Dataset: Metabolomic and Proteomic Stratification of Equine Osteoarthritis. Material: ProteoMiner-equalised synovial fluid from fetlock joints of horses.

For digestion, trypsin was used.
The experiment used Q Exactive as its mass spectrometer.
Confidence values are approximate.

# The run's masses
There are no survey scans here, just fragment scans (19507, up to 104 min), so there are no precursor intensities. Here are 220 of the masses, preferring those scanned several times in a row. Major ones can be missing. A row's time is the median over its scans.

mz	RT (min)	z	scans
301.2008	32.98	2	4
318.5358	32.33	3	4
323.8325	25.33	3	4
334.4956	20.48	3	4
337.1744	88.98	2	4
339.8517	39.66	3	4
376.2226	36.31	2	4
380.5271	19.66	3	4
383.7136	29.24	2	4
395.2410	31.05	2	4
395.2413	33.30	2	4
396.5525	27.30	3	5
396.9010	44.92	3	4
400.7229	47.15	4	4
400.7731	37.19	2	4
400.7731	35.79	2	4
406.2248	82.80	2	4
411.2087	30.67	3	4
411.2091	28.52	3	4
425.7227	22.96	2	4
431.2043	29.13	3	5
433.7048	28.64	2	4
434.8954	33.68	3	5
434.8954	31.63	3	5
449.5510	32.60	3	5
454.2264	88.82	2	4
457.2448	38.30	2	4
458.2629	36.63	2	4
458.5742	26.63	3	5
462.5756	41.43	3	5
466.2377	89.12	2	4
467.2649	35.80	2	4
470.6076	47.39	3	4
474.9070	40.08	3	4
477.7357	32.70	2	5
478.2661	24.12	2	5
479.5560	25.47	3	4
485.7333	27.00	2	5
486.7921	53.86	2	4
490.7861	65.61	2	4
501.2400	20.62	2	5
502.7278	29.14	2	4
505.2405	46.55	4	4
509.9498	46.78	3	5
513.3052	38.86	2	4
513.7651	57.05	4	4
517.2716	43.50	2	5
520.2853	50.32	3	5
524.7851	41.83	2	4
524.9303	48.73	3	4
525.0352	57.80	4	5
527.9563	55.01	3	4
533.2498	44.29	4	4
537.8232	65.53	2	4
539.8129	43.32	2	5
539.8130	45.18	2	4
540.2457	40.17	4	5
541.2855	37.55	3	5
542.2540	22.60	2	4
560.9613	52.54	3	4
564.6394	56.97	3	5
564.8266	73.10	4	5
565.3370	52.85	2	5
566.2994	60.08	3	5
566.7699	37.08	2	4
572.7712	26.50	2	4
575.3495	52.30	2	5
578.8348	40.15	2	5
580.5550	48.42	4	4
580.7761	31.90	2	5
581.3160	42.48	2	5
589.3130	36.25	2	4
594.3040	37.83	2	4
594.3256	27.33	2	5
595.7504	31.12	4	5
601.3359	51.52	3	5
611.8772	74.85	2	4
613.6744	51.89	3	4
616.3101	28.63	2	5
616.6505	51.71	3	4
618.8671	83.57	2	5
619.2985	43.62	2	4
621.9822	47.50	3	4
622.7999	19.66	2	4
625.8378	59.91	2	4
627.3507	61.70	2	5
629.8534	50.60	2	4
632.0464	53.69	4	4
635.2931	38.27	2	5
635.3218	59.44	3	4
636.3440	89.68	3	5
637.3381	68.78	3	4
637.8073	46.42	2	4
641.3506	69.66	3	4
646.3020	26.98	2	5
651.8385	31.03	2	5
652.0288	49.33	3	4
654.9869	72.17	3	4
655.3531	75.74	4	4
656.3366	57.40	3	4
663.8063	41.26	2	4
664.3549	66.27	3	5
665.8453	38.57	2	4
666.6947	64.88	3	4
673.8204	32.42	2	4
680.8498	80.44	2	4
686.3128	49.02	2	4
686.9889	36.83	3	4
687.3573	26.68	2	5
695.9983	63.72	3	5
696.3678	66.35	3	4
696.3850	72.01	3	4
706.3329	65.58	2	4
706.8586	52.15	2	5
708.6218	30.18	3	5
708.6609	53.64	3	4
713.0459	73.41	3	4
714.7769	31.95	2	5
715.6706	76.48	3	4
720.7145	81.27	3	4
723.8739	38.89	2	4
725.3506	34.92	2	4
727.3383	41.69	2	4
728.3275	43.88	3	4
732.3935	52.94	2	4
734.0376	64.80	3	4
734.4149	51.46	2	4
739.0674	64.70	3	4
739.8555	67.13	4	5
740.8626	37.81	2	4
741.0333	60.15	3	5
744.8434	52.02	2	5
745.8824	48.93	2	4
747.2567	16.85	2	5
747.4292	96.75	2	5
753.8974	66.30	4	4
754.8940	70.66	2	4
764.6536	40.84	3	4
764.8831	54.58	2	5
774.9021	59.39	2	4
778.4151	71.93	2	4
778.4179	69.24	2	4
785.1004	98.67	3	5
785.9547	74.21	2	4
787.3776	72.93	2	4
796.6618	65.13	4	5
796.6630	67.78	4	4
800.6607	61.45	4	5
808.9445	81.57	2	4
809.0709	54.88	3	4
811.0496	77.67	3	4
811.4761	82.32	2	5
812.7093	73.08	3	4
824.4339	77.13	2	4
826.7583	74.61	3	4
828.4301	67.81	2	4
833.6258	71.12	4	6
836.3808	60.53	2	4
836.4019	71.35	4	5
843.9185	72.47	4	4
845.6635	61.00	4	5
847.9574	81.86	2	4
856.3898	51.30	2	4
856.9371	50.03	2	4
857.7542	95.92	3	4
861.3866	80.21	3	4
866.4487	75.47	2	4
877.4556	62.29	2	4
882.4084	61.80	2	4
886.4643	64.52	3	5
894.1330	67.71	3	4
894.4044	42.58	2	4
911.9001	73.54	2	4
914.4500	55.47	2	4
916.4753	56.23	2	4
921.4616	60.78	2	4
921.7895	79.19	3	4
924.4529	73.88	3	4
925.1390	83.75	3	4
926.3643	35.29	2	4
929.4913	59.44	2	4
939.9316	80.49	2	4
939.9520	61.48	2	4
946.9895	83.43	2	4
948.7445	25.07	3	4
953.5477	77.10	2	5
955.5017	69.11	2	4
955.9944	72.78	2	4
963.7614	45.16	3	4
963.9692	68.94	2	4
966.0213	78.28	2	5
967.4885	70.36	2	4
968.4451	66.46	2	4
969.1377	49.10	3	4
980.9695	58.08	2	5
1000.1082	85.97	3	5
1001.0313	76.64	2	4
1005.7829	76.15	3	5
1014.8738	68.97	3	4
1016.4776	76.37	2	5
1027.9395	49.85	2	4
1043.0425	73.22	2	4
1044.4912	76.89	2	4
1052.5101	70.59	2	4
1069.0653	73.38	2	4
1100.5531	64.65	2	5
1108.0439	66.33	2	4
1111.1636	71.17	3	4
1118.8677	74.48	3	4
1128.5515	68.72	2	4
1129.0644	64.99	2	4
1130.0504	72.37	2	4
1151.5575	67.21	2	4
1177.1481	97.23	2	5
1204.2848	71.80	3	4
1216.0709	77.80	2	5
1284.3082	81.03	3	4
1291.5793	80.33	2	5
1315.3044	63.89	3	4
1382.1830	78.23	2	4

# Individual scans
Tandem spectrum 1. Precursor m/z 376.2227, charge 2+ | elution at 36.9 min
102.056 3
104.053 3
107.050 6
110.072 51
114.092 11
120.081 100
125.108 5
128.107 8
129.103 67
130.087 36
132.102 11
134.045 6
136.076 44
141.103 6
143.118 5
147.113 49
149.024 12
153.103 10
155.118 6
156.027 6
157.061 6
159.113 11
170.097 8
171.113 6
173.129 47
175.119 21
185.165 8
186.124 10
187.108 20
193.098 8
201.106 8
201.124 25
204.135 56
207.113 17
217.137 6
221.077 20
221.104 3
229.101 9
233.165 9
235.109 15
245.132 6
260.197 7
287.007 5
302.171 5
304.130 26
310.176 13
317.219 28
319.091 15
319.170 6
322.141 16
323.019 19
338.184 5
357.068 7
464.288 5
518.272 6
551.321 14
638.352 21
Explained peaks: 147.113 (y1), 204.135 (y2), 317.219 (y3), 464.288 (y4), 551.321 (y5), 638.352 (y6), 201.124 (b2), 129.103 (y1-H2O), 130.087 (y1-NH3), 186.124 (y2-H2O), 187.108 (y2-NH3), 173.129 (a2), 143.118 (int IG-CO), 171.113 (int IG), 207.113 (int SF-CO), 235.109 (int SF), 304.130 (int SSF-H2O), 322.141 (int SSF), 120.081 (Imm-F)
Best hit: LSSFIGK (very strong)
Source protein: Vitamin D-binding protein (GC, F6T0P6)

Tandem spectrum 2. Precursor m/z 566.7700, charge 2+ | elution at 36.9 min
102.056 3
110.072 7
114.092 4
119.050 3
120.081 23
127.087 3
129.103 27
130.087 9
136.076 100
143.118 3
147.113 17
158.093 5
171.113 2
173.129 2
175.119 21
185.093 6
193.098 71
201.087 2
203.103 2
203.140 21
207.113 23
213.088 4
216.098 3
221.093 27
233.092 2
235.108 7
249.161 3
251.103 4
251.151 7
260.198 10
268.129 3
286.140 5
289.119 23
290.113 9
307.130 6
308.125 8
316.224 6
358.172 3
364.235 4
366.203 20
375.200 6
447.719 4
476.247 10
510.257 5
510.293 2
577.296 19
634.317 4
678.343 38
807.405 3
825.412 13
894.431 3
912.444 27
Explained peaks: 175.119 (y1), 375.200 (y3), 476.247 (y4), 577.296 (y5), 678.343 (y6), 825.412 (y7), 912.444 (y8), 221.093 (b2), 308.125 (b3), 158.093 (y1-NH3), 358.172 (y3-NH3), 807.405 (y7-H2O), 894.431 (y8-H2O), 447.719 (y8-H2O²⁺), 290.113 (b3-H2O), 193.098 (a2), 185.093 (int TT-H2O), 201.087 (int AE), 203.103 (int TT), 207.113 (int SF-CO), 233.092 (int YS-H2O), 235.108 (int SF), 251.103 (int YS), 102.056 (Imm-E), 120.081 (Imm-F), 136.076 (Imm-Y)
Best hit: GYSFTTTAER (very strong)
Source protein: Actin, cytoplasmic 1 (ACTB, P60708)

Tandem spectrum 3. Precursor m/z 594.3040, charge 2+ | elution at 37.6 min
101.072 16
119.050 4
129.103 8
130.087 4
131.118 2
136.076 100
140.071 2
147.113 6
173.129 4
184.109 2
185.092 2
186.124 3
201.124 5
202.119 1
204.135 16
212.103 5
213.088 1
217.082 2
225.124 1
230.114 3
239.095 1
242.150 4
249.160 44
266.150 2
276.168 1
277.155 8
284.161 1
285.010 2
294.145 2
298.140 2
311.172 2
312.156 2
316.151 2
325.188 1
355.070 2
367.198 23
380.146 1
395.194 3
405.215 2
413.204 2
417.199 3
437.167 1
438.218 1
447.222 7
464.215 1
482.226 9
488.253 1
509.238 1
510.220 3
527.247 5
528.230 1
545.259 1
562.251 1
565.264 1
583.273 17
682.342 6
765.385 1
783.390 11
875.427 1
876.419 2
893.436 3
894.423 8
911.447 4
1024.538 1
Explained peaks: 147.113 (y1), 204.135 (y2), 367.198 (y3), 482.226 (y4), 583.273 (y5), 682.342 (y6), 783.390 (y7), 911.447 (y8), 1024.538 (y9), 277.155 (b2), 405.215 (b3), 129.103 (y1-H2O), 130.087 (y1-NH3), 186.124 (y2-H2O), 464.215 (y4-H2O), 565.264 (y5-H2O), 765.385 (y7-H2O), 893.436 (y8-H2O), 894.423 (y8-NH3), 447.222 (y8-H2O²⁺), 488.253 (b4-H2O), 249.160 (a2), 173.129 (int TV-CO), 201.124 (int TV), 202.119 (int QT-CO), 212.103 (int QT-H2O), 217.082 (int TD), 230.114 (int QT), 242.150 (int LQ), 298.140 (int VTD-H2O), 316.151 (int VTD), 380.146 (int TDY), 417.199 (int TVTD), 437.167 (int TDYG), 101.072 (Imm-Q), 136.076 (Imm-Y)
Best hit: YLQTVTDYGK (very strong)
Source protein: Apolipoprotein A-II (APOA2, P83704)

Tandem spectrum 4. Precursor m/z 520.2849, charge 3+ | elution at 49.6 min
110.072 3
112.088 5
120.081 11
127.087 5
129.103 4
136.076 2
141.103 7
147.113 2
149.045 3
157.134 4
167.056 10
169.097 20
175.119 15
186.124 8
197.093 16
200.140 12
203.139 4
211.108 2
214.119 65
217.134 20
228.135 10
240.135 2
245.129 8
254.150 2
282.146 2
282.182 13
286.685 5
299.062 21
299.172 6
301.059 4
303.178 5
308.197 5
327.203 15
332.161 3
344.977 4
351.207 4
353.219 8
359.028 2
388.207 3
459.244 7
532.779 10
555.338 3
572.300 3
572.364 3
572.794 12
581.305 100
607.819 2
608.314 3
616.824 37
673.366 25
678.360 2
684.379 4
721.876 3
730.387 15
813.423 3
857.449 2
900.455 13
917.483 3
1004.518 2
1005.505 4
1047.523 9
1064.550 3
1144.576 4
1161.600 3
Explained peaks: 175.119 (y1), 303.178 (y2), 572.364 (y4), 286.685 (y4²⁺), 351.207 (y5²⁺), 917.483 (y7), 459.244 (y7²⁺), 1064.550 (y8), 532.779 (y8²⁺), 1161.600 (y9), 581.305 (y9²⁺), 616.824 (y10²⁺), 673.366 (y11²⁺), 730.387 (y12²⁺), 214.119 (b2), 327.203 (b3), 555.338 (y4-NH3), 684.379 (y5-NH3), 813.423 (y6-NH3), 900.455 (y7-NH3), 1047.523 (y8-NH3), 1144.576 (y9-NH3), 572.300 (y9-H2O²⁺), 572.794 (y9-NH3²⁺), 607.819 (y10-H2O²⁺), 608.314 (y10-NH3²⁺), 721.876 (y12-NH3²⁺), 197.093 (b2-NH3), 186.124 (a2), 141.103 (int AP-CO), 169.097 (int AP), 200.140 (int NL-CO), 217.134 (int PF-CO), 228.135 (int NL), 245.129 (int PF), 282.182 (int LAP), 299.172 (int NLA), 332.161 (int PFS), 112.088 (Imm-R-NH3), 120.081 (Imm-F)
Best hit: VNLAPFSEELRQR (very strong)
Source protein: Apolipoprotein A-I (APOA1, A0A9L0RR06)

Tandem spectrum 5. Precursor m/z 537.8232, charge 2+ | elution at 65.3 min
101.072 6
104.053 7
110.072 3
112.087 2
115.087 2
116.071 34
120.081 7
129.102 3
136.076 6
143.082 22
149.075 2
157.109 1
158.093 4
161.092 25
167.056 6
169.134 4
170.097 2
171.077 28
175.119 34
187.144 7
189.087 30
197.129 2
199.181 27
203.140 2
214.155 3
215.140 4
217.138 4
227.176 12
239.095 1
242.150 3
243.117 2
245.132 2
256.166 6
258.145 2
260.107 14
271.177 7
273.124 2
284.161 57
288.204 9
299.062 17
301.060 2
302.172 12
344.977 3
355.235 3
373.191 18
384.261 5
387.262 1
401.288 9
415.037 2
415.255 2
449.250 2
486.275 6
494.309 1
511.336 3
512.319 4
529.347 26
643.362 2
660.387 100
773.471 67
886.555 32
Explained peaks: 175.119 (y1), 288.204 (y2), 401.288 (y3), 529.347 (y4), 660.387 (y5), 773.471 (y6), 886.555 (y7), 494.309 (y8²⁺), 189.087 (b2), 302.172 (b3), 415.255 (b4), 157.109 (y1-H2O), 158.093 (y1-NH3), 271.177 (y2-NH3), 384.261 (y3-NH3), 511.336 (y4-H2O), 512.319 (y4-NH3), 643.362 (y5-NH3), 171.077 (b2-H2O), 284.161 (b3-H2O), 161.092 (a2), 387.262 (a4), 187.144 (int TL-CO), 197.129 (int TL-H2O), 199.181 (int LI-CO), 214.155 (int QL-CO), 215.140 (int TL), 217.138 (int IM-CO), 227.176 (int LI), 242.150 (int QL), 245.132 (int IM), 260.107 (int MQ), 355.235 (int QLL), 373.191 (int IMQ), 486.275 (int LIMQ), 101.072 (Imm-Q), 104.053 (Imm-M), 112.087 (Imm-R-NH3)
Best hit: STLIMQLLR (very strong)
Source protein: Tyrosine 3-monooxygenase/tryptophan 5-monooxygenase activation protein zeta (YWHAZ, A0A9L0SRR1)

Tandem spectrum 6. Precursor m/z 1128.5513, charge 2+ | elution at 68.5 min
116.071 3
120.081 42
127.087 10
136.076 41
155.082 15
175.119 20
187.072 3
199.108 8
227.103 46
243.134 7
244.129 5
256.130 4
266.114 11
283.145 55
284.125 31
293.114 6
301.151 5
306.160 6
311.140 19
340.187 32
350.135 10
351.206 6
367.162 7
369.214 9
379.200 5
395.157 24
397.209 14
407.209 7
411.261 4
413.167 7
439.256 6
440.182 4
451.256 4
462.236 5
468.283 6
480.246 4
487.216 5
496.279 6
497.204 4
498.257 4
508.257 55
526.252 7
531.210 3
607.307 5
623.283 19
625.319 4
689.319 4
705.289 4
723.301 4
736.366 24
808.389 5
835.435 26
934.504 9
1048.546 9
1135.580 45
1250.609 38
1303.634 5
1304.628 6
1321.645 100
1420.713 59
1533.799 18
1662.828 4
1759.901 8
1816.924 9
Explained peaks: 175.119 (y1), 306.160 (y2), 407.209 (y3), 508.257 (y4), 623.283 (y5), 736.366 (y6), 835.435 (y7), 934.504 (y8), 1048.546 (y9), 1135.580 (y10), 1250.609 (y11), 1321.645 (y12), 1420.713 (y13), 1533.799 (y14), 1662.828 (y15), 1759.901 (y16), 1816.924 (y17), 311.140 (b2), 440.182 (b3), 497.204 (b4), 723.301 (b6), 1303.634 (y12-H2O), 1304.628 (y12-NH3), 705.289 (b6-H2O), 283.145 (a2), 127.087 (int GP-CO), 155.082 (int GP), 187.072 (int EG), 199.108 (int PE-CO), 227.103 (int PE), 243.134 (int EL), 266.114 (int EGP-H2O), 284.125 (int EGP), 293.114 (int YE), 301.151 (int SNV), 340.187 (int PEL), 350.135 (int YEG), 397.209 (int GPEL), 413.167 (int EGPE), 439.256 (int PELV), 625.319 (int PELVAD), 120.081 (Imm-F), 136.076 (Imm-Y)
Best hit: FYEGPELVADSNVVLDTTMR (very strong)
Source protein: Cartilage oligomeric matrix protein (COMP, F6U3D3)

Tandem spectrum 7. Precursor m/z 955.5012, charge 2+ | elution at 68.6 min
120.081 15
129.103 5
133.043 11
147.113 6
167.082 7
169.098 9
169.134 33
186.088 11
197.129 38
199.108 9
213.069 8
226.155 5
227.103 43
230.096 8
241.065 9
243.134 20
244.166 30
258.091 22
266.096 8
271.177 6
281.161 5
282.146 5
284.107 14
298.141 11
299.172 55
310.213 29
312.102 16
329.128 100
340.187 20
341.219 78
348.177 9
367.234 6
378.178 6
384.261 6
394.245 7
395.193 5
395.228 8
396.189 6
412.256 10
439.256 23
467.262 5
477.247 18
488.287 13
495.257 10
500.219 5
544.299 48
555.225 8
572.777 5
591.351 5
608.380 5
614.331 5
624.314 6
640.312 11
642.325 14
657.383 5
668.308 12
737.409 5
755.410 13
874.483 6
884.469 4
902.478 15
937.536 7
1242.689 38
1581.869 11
Explained peaks: 147.113 (y1), 244.166 (y2), 341.219 (y3), 488.287 (y4), 1242.689 (y12), 1581.869 (y15), 258.091 (b2), 329.128 (b3), 555.225 (b5), 668.308 (b6), 129.103 (y1-H2O), 226.155 (y2-H2O), 133.043 (a1), 230.096 (a2), 640.312 (a6), 298.141 (int APE), 340.187 (int PEL), 395.193 (int PAPE), 396.189 (int PGGPS), 495.257 (int PGGPSV), 120.081 (Imm-F)
Best hit: C(+57.02)PAPELPGGPSVFIFPPK (strong)
Source protein: Immunoglobulin heavy constant mu (IGHM, H9GZQ9)

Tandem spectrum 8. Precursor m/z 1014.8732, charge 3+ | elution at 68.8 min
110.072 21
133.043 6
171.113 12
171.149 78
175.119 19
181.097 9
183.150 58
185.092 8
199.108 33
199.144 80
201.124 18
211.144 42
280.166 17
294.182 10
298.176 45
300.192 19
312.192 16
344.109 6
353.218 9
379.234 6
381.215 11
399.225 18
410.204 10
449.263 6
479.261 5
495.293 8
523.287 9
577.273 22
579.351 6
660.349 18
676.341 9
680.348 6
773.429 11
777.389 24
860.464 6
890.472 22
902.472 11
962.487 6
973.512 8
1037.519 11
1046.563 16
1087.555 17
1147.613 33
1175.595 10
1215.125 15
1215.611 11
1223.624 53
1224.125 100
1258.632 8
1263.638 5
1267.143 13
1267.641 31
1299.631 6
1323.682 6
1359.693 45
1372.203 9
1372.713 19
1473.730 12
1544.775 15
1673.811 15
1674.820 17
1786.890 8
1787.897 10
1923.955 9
Explained peaks: 175.119 (y1), 577.273 (y4), 676.341 (y5), 777.389 (y6), 890.472 (y7), 1046.563 (y9), 1147.613 (y10), 1359.693 (y12), 680.348 (y12²⁺), 1473.730 (y13), 1544.775 (y14), 1673.811 (y15), 1786.890 (y16), 1923.955 (y17), 962.487 (y17²⁺), 1223.624 (y22²⁺), 1267.143 (y23²⁺), 1323.682 (y24²⁺), 1372.203 (y25²⁺), 199.144 (b2), 300.192 (b3), 1258.632 (y23-NH3²⁺), 379.234 (b4-H2O), 579.351 (b6-H2O), 171.149 (a2), 171.113 (int TP-CO), 181.097 (int TP-H2O), 183.150 (int PL-CO), 185.092 (int SP), 199.108 (int TP), 201.124 (int VT), 211.144 (int PL), 280.166 (int VTP-H2O), 294.182 (int TPL-H2O), 298.176 (int VTP), 312.192 (int TPL), 399.225 (int TPLS), 410.204 (int PPTN), 523.287 (int PPTNL), 660.349 (int PPTNLH), 110.072 (Imm-H), 1224.125 (y22²⁺ M+1), 1267.641 (y23²⁺ M+1), 1372.713 (y25²⁺ M+1), 1674.820 (y15 M+1), 1787.897 (y16 M+1)
Best hit: VVTPLSPPTNLHLEANPDTGVLTVSWER (very strong)
Source protein: Fibronectin (FN1, Q28377)

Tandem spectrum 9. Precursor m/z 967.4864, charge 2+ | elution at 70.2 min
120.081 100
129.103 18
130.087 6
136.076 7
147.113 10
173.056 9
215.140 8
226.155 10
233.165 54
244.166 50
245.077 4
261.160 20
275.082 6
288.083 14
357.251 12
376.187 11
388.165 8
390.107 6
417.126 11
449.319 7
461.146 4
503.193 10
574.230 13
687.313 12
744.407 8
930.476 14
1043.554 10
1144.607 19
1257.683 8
Explained peaks: 147.113 (y1), 244.166 (y2), 357.251 (y3), 744.407 (y6), 930.476 (y8), 1043.554 (y9), 1144.607 (y10), 1257.683 (y11), 261.160 (b2), 376.187 (b3), 129.103 (y1-H2O), 130.087 (y1-NH3), 226.155 (y2-H2O), 233.165 (a2), 173.056 (int DG), 215.140 (int LT), 245.077 (int DE), 275.082 (int C(+57.02)N), 288.083 (int DGD), 388.165 (int C(+57.02)NL), 390.107 (int DC(+57.02)N), 417.126 (int DGDE), 461.146 (int ADC(+57.02)N), 503.193 (int DC(+57.02)NL), 120.081 (Imm-F)
Best hit: FLDGDELTLADC(+57.02)NLLPK (very strong)
Source protein: Chloride intracellular channel protein (CLIC5, A0A3Q2I8W6)

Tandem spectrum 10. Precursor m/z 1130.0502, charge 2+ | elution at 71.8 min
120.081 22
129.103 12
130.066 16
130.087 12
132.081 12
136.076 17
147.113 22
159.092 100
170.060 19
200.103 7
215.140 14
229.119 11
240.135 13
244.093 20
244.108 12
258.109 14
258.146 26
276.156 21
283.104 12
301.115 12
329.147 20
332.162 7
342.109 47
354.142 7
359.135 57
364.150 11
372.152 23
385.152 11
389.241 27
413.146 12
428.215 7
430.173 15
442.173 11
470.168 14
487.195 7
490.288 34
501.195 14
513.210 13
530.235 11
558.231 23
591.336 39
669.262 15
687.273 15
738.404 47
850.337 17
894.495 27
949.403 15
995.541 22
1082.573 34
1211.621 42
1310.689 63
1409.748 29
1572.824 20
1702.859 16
Explained peaks: 147.113 (y1), 276.156 (y2), 389.241 (y3), 490.288 (y4), 591.336 (y5), 738.404 (y6), 894.495 (y8), 995.541 (y9), 1082.573 (y10), 1211.621 (y11), 1310.689 (y12), 1409.748 (y13), 1572.824 (y14), 244.108 (b2), 359.135 (b3), 430.173 (b4), 487.195 (b5), 558.231 (b6), 687.273 (b7), 850.337 (b8), 949.403 (b9), 129.103 (y1-H2O), 130.087 (y1-NH3), 258.146 (y2-H2O), 669.262 (b7-H2O), 530.235 (a6), 200.103 (int AGA), 215.140 (int TL), 229.119 (int VE), 244.093 (int GDA), 258.109 (int GAE), 301.115 (int GDAG), 329.147 (int AGAE), 364.150 (int AEY), 120.081 (Imm-F), 136.076 (Imm-Y), 159.092 (Imm-W)
Best hit: WGDAGAEYVVESTGVFTTLEK (very strong)
Source protein: Glyceraldehyde-3-phosphate dehydrogenase (GAPDH, A0A9L0SCR2)

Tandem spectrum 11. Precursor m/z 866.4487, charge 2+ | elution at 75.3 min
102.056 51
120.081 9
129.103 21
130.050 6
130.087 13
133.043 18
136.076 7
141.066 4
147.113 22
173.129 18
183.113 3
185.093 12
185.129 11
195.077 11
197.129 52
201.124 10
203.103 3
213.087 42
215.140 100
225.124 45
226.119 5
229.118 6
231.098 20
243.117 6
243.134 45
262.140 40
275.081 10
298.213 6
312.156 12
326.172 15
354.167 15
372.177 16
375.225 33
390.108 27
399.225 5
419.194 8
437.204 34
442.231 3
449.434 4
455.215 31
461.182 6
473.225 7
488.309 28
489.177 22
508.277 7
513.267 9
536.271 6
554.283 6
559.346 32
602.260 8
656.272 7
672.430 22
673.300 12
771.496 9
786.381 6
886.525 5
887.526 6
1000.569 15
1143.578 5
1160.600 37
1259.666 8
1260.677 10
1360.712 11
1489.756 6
Explained peaks: 147.113 (y1), 262.140 (y2), 375.225 (y3), 488.309 (y4), 559.346 (y5), 672.430 (y6), 771.496 (y7), 886.525 (y8), 1000.569 (y9), 1160.600 (y10), 1259.666 (y11), 1360.712 (y12), 1489.756 (y13), 243.134 (b2), 372.177 (b3), 473.225 (b4), 129.103 (y1-H2O), 130.087 (y1-NH3), 1143.578 (y10-NH3), 225.124 (b2-H2O), 354.167 (b3-H2O), 455.215 (b4-H2O), 554.283 (b5-H2O), 102.056 (a1), 215.140 (a2), 173.129 (int TV-CO), 183.113 (int TV-H2O), 185.129 (int LA), 201.124 (int TV), 203.103 (int ET-CO), 213.087 (int ET-H2O), 229.118 (int LD), 231.098 (int ET), 275.081 (int C(+57.02)N), 298.213 (int LAL), 390.108 (int C(+57.02)ND), 399.225 (int DVLA), 442.231 (int NDVL), 489.177 (int VC(+57.02)ND), 133.043 (Imm-C(cam)), 1260.677 (y11 M+1)
Best hit: ELETVC(+57.02)NDVLALLDK (very strong)
Source protein: 14-3-3 protein eta-like protein (K9KAK3)

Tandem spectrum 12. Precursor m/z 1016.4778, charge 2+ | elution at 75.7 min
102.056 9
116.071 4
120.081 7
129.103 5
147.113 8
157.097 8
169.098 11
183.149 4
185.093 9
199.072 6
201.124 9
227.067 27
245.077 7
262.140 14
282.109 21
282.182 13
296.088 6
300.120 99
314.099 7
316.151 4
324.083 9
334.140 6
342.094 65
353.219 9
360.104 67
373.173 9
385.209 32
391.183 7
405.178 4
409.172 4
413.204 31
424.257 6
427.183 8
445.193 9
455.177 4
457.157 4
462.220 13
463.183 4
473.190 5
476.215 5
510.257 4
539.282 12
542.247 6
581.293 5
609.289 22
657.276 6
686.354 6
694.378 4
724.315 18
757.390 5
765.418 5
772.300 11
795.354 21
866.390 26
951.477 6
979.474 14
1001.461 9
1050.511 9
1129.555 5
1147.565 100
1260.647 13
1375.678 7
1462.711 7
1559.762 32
Explained peaks: 147.113 (y1), 262.140 (y2), 391.183 (y3), 462.220 (y4), 609.289 (y5), 724.315 (y6), 795.354 (y7), 866.390 (y8), 979.474 (y9), 1050.511 (y10), 1147.565 (y11), 1260.647 (y12), 1375.678 (y13), 1462.711 (y14), 1559.762 (y15), 245.077 (b2), 360.104 (b3), 473.190 (b4), 657.276 (b6), 772.300 (b7), 129.103 (y1-H2O), 373.173 (y3-H2O), 445.193 (y4-NH3), 1129.555 (y11-H2O), 227.067 (b2-H2O), 342.094 (b3-H2O), 455.177 (b4-H2O), 102.056 (a1), 157.097 (int PS-CO), 169.098 (int PA), 185.093 (int PS), 282.109 (int PSD-H2O), 282.182 (int LPA), 300.120 (int PSD), 316.151 (int SDL), 334.140 (int ADF), 353.219 (int PALA), 405.178 (int AADF), 413.204 (int DLPS), 424.257 (int PALAA), 463.183 (int DFAE), 510.257 (int PSDLP), 539.282 (int PALAAD), 581.293 (int PSDLPA), 120.081 (Imm-F)
Best hit: EDDLPSDLPALAADFAEDK (very strong)
Source protein: Albumin (ALB, P35747)

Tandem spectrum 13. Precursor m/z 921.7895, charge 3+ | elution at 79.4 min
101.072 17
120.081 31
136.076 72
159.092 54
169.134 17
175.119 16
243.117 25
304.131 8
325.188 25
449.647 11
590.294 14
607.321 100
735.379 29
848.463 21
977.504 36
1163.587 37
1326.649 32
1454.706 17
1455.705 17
Explained peaks: 175.119 (y1), 607.321 (y5), 735.379 (y6), 848.463 (y7), 977.504 (y8), 1163.587 (y9), 1326.649 (y10), 1454.706 (y11), 590.294 (y5-NH3), 304.131 (b3-H2O), 325.188 (int PVQ), 101.072 (Imm-Q), 120.081 (Imm-F), 136.076 (Imm-Y), 159.092 (Imm-W), 1455.705 (y11 M+1)
Best hit: ASYSGVSLFSNPVQYWEIQPSTFR (strong)
Source protein: Decorin (DCN, O46542)

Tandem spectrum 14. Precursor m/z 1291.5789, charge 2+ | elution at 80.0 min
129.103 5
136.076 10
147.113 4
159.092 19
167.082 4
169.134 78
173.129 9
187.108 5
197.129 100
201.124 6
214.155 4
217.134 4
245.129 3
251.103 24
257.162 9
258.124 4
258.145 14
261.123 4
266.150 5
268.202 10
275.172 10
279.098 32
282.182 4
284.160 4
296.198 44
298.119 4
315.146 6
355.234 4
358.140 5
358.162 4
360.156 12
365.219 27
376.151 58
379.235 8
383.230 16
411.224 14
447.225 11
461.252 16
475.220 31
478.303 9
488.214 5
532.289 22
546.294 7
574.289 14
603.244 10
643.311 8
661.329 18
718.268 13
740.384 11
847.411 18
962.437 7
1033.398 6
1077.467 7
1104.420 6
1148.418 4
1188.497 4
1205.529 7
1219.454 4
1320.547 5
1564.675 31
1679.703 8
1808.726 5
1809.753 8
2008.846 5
Explained peaks: 147.113 (y1), 275.172 (y2), 461.252 (y3), 532.289 (y4), 847.411 (y6), 962.437 (y7), 1077.467 (y8), 1205.529 (y9), 1320.547 (y10), 1564.675 (y12), 1679.703 (y13), 2008.846 (y16), 279.098 (b2), 376.151 (b3), 475.220 (b4), 574.289 (b5), 129.103 (y1-H2O), 257.162 (y2-H2O), 258.145 (y2-NH3), 1188.497 (y9-NH3), 358.140 (b3-H2O), 643.311 (b6-H2O), 251.103 (a2), 447.225 (a4), 546.294 (a5), 169.134 (int PV-CO), 173.129 (int SI-CO), 187.108 (int VS), 197.129 (int PV), 201.124 (int SI), 217.134 (int PF-CO), 245.129 (int PF), 258.124 (int AW), 261.123 (int YP), 296.198 (int PVV), 315.146 (int WQ), 358.162 (int IED), 360.156 (int DPF), 383.230 (int PVVS), 488.214 (int PFDQ), 603.244 (int PFDQD), 718.268 (int PFDQDD), 136.076 (Imm-Y), 159.092 (Imm-W)
Best hit: DYPVVSIEDPFDQDDWEAWQK (very strong)
Source protein: phosphopyruvate hydratase (ENO1, A0A3Q2IEM4)

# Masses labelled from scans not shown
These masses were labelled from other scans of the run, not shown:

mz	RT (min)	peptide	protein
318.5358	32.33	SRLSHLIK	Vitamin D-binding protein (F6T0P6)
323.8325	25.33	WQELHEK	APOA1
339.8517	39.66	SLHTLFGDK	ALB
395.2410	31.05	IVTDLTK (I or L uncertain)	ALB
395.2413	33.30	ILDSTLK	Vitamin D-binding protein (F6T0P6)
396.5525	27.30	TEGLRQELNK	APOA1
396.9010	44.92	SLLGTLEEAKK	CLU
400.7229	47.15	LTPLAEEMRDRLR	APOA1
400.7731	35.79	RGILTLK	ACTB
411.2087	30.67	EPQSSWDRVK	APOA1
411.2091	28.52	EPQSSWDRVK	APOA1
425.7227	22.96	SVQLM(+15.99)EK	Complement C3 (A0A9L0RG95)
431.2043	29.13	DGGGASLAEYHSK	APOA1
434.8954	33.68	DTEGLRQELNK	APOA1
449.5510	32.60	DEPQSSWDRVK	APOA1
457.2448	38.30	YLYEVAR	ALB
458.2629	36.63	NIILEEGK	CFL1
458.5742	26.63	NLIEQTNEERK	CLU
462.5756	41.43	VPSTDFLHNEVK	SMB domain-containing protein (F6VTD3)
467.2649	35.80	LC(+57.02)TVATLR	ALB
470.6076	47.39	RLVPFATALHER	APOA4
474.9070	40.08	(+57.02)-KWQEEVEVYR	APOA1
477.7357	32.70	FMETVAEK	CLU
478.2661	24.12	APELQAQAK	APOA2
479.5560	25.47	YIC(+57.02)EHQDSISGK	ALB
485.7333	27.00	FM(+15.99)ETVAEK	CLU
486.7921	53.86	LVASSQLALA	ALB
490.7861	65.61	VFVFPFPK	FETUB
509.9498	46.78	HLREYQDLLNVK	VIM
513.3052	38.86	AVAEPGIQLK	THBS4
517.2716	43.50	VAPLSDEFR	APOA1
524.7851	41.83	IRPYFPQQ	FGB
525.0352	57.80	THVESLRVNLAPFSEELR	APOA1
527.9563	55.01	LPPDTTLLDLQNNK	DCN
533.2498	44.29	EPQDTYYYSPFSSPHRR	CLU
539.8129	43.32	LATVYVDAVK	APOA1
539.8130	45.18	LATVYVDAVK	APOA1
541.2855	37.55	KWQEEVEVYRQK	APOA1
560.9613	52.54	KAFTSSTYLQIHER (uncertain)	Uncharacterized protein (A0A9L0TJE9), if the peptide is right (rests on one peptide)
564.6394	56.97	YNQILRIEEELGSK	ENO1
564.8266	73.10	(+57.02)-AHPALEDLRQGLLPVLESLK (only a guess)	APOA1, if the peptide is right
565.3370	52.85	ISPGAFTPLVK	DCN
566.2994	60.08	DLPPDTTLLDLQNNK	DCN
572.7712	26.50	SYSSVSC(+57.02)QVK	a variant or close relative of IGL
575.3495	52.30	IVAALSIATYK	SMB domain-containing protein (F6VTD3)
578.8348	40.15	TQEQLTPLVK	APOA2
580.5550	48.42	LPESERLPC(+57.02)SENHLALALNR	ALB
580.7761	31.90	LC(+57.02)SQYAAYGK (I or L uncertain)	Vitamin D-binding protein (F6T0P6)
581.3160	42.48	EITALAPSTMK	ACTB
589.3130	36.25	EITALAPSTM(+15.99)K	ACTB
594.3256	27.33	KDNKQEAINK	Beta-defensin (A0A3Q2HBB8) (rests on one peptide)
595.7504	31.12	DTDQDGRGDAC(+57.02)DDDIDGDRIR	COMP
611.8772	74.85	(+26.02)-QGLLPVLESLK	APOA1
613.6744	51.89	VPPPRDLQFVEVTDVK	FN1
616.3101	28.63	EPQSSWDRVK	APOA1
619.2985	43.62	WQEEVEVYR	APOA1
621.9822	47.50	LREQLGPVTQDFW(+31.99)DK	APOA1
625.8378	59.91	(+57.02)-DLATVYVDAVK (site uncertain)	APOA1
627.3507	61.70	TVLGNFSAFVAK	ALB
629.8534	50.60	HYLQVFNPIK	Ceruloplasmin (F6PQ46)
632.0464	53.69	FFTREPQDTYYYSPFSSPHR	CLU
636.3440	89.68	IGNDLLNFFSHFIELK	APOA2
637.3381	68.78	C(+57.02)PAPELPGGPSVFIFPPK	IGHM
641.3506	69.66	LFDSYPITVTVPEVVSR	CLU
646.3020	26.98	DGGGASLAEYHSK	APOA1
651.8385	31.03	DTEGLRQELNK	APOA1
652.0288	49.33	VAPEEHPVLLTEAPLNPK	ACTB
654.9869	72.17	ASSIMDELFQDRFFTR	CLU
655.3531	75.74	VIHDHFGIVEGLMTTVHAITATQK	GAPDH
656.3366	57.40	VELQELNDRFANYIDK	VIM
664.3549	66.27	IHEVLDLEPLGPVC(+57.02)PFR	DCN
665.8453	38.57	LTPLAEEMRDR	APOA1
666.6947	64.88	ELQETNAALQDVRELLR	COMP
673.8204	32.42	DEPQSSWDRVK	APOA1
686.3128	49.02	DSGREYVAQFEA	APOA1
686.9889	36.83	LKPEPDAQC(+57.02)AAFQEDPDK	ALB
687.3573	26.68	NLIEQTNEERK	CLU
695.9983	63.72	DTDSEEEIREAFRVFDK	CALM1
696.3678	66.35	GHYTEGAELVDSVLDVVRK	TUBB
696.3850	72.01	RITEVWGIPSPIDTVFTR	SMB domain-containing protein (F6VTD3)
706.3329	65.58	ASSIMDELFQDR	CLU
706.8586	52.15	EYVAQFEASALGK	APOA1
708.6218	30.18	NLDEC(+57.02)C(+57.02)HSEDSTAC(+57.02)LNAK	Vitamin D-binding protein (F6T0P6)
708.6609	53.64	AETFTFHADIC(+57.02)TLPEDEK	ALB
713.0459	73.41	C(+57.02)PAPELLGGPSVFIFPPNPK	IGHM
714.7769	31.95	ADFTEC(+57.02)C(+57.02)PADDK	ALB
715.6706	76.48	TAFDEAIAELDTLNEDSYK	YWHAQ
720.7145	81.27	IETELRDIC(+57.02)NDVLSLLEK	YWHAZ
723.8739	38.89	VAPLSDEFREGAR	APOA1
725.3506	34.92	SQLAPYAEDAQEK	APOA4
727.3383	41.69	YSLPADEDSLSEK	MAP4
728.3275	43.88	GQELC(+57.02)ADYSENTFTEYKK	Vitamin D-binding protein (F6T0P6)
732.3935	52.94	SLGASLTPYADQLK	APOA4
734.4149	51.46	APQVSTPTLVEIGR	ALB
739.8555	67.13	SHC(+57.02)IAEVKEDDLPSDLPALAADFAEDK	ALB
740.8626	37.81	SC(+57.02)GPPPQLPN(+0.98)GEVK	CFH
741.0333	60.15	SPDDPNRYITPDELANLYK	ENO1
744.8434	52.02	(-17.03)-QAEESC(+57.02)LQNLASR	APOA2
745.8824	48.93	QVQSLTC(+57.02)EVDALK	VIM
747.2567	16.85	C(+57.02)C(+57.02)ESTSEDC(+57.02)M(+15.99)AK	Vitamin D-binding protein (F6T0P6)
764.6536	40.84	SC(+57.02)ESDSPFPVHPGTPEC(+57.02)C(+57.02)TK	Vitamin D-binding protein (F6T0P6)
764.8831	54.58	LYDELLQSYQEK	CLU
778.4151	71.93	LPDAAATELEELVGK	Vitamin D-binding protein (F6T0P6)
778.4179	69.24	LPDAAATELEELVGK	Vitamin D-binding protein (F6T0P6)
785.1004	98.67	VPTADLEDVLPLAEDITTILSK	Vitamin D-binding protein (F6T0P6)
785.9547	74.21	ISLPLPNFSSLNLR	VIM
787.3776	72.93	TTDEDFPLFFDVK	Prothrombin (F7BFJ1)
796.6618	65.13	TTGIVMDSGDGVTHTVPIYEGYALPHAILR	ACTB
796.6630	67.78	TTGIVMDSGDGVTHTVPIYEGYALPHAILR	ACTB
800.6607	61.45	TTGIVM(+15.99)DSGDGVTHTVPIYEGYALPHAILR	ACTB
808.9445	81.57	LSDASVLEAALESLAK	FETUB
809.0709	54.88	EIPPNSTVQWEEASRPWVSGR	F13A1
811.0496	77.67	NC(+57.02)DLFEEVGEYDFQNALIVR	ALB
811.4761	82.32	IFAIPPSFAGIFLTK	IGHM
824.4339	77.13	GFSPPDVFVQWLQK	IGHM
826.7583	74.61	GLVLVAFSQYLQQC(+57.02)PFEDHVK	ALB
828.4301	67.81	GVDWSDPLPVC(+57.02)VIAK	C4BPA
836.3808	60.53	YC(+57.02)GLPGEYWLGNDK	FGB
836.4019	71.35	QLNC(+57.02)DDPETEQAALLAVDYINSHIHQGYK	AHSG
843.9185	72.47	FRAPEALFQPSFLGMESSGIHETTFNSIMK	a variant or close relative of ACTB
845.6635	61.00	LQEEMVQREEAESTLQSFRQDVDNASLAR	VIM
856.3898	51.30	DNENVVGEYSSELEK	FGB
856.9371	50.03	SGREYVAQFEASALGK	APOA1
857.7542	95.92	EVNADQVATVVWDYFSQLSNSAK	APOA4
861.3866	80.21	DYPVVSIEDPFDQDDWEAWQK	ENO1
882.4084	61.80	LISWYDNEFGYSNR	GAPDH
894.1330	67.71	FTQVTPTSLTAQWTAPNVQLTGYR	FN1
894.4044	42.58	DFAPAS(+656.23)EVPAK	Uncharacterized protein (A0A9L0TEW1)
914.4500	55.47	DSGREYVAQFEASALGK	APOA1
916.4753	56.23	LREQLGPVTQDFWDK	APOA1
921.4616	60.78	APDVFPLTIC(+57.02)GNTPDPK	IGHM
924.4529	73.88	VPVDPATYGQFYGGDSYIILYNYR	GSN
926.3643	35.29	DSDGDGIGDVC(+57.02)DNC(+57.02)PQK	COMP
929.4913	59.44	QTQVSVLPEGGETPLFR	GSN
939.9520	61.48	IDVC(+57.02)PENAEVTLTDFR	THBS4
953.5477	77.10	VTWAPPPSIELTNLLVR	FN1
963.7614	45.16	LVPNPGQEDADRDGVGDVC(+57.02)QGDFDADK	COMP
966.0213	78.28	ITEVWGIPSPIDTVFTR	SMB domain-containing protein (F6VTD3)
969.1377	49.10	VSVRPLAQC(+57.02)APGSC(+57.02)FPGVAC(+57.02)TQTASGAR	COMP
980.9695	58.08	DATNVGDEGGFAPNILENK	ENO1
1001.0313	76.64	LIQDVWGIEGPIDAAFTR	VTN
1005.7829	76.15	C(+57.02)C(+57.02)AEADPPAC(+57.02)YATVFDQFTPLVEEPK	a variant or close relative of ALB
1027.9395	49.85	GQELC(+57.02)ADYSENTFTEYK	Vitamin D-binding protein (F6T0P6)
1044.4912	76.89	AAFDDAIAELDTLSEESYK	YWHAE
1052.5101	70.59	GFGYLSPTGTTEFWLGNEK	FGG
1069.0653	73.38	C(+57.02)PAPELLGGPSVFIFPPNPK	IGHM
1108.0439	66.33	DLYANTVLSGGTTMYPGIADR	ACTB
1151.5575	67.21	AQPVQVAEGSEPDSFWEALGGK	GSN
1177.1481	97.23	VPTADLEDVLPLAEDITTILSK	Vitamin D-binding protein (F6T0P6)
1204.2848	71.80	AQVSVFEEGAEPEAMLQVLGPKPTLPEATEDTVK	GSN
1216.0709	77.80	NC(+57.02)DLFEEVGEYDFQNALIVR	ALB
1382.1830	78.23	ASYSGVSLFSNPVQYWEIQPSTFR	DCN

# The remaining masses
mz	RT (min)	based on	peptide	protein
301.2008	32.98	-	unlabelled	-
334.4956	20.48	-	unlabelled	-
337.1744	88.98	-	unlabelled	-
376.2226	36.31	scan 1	LSSFIGK	Vitamin D-binding protein (F6T0P6)
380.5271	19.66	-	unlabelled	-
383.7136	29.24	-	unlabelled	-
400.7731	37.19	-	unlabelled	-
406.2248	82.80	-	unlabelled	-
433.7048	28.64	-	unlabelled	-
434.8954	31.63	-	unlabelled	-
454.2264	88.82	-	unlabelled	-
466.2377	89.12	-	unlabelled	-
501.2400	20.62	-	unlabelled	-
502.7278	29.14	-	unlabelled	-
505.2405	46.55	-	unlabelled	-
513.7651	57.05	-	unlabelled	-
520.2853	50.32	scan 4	VNLAPFSEELRQR	APOA1
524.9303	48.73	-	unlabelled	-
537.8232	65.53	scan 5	STLIMQLLR	YWHAZ
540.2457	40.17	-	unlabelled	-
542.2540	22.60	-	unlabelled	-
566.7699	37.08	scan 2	GYSFTTTAER	ACTB
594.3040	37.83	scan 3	YLQTVTDYGK	APOA2
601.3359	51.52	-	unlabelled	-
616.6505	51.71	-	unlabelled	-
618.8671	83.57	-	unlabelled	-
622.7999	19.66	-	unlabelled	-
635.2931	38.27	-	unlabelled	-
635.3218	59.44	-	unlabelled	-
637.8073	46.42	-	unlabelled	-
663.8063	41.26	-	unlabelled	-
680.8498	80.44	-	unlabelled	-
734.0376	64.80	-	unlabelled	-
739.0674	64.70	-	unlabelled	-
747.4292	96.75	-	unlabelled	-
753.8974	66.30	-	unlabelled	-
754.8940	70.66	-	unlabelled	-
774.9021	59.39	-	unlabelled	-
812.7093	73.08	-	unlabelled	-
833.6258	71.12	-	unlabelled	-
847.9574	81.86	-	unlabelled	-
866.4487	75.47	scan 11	ELETVC(+57.02)NDVLALLDK	14-3-3 protein eta-like protein (K9KAK3)
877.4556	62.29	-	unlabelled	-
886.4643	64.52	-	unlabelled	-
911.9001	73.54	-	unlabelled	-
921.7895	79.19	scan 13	ASYSGVSLFSNPVQYWEIQPSTFR	DCN
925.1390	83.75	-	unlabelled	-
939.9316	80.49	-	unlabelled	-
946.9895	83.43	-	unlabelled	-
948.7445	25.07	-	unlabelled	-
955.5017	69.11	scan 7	C(+57.02)PAPELPGGPSVFIFPPK	IGHM
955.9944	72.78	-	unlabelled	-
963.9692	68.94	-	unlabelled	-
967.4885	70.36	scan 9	FLDGDELTLADC(+57.02)NLLPK	CLIC5
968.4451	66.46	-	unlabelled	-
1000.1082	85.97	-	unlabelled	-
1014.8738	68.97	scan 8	VVTPLSPPTNLHLEANPDTGVLTVSWER	FN1
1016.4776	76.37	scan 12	EDDLPSDLPALAADFAEDK	ALB
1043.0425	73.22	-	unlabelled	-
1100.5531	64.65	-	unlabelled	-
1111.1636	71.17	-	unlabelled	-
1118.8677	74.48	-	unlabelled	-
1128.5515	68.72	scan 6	FYEGPELVADSNVVLDTTMR	COMP
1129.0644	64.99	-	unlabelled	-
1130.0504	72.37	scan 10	WGDAGAEYVVESTGVFTTLEK	GAPDH
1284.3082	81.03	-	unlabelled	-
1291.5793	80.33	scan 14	DYPVVSIEDPFDQDDWEAWQK	ENO1
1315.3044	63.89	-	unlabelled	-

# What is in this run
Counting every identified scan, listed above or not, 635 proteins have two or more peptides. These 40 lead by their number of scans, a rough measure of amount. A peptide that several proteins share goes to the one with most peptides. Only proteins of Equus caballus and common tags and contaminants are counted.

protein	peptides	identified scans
Apolipoprotein A-I (APOA1, A0A9L0RR06)	66	557
Albumin (ALB, P35747)	69	275
Actin, cytoplasmic 1 (ACTB, P60708)	46	273
Fibronectin (FN1, Q28377)	102	208
Clusterin (CLU, Q29482)	34	204
Vimentin (VIM, F7B5C4)	58	184
Vitamin D-binding protein (GC, F6T0P6)	42	182
Cartilage oligomeric matrix protein (COMP, F6U3D3)	45	132
Complement C3 (C3, A0A9L0RG95)	92	131
Apolipoprotein A-IV (APOA4, A0A5F5PEE6)	47	123
phosphopyruvate hydratase (ENO1, A0A3Q2IEM4)	35	115
Thrombospondin-4 (THBS4, F7E0P3)	48	113
Gelsolin (GSN, Q28372)	37	113
Talin 1 (TLN1, A0A9L0T6A2)	88	110
C4a anaphylatoxin (LOC100059239, A0A9L0R7H5)	72	110
Complement factor H (CFH, F7E3H8)	52	103
Decorin (DCN, O46542)	22	99
Fibrinogen alpha chain (FGA, A0A3Q2HTG2)	43	86
Plasminogen (PLG, A0A9L0SQ87)	44	82
Filamin A (FLNA, F7BH02)	72	80
Fibrinogen beta chain (FGB, F6PH38)	34	77
10-formyltetrahydrofolate dehydrogenase (ALDH1L1, H9H007)	53	75
Fibrinogen gamma chain (FGG, F6W2Y1)	27	73
AHNAK nucleoprotein (AHNAK, A0A3Q2HJF2)	69	70
SMB domain-containing protein (F6VTD3)	20	70
Ras GTPase-activating-like protein IQGAP1 (IQGAP1, A0A3Q2HXB2)	53	69
Immmunoglobulin lambda light chain variable region (IGL, A0A0A1E493)	28	65
Pyruvate kinase (PKM, A0A3Q2I196)	32	64
Ceruloplasmin (CP, F6PQ46)	39	61
Coagulation factor XIII A chain (F13A1, F6UZI2)	37	60
Plectin (PLEC, A0A9L0RSR0)	58	58
Complement component 4 binding protein alpha (C4BPA, A0A3Q2HVB6)	35	57
Aggrecan core protein (ACAN, F7C3C6)	33	53
Ubiquitin-like modifier-activating enzyme 1 (UBA1, A0A9L0SGW6)	37	51
Glyceraldehyde-3-phosphate dehydrogenase (GAPDH, A0A9L0SCR2)	21	51
F-actin cross-linking protein (ACTN4, A0A3Q2I5S8)	36	49
Prothrombin (F2, F7BFJ1)	27	48
Immunoglobulin heavy constant mu (IGHM, H9GZQ9)	17	48
Fatty acid synthase (FASN, F7DDN1)	44	47
Alpha-1,4 glucan phosphorylase (PYGB, F6ZD04)	37	47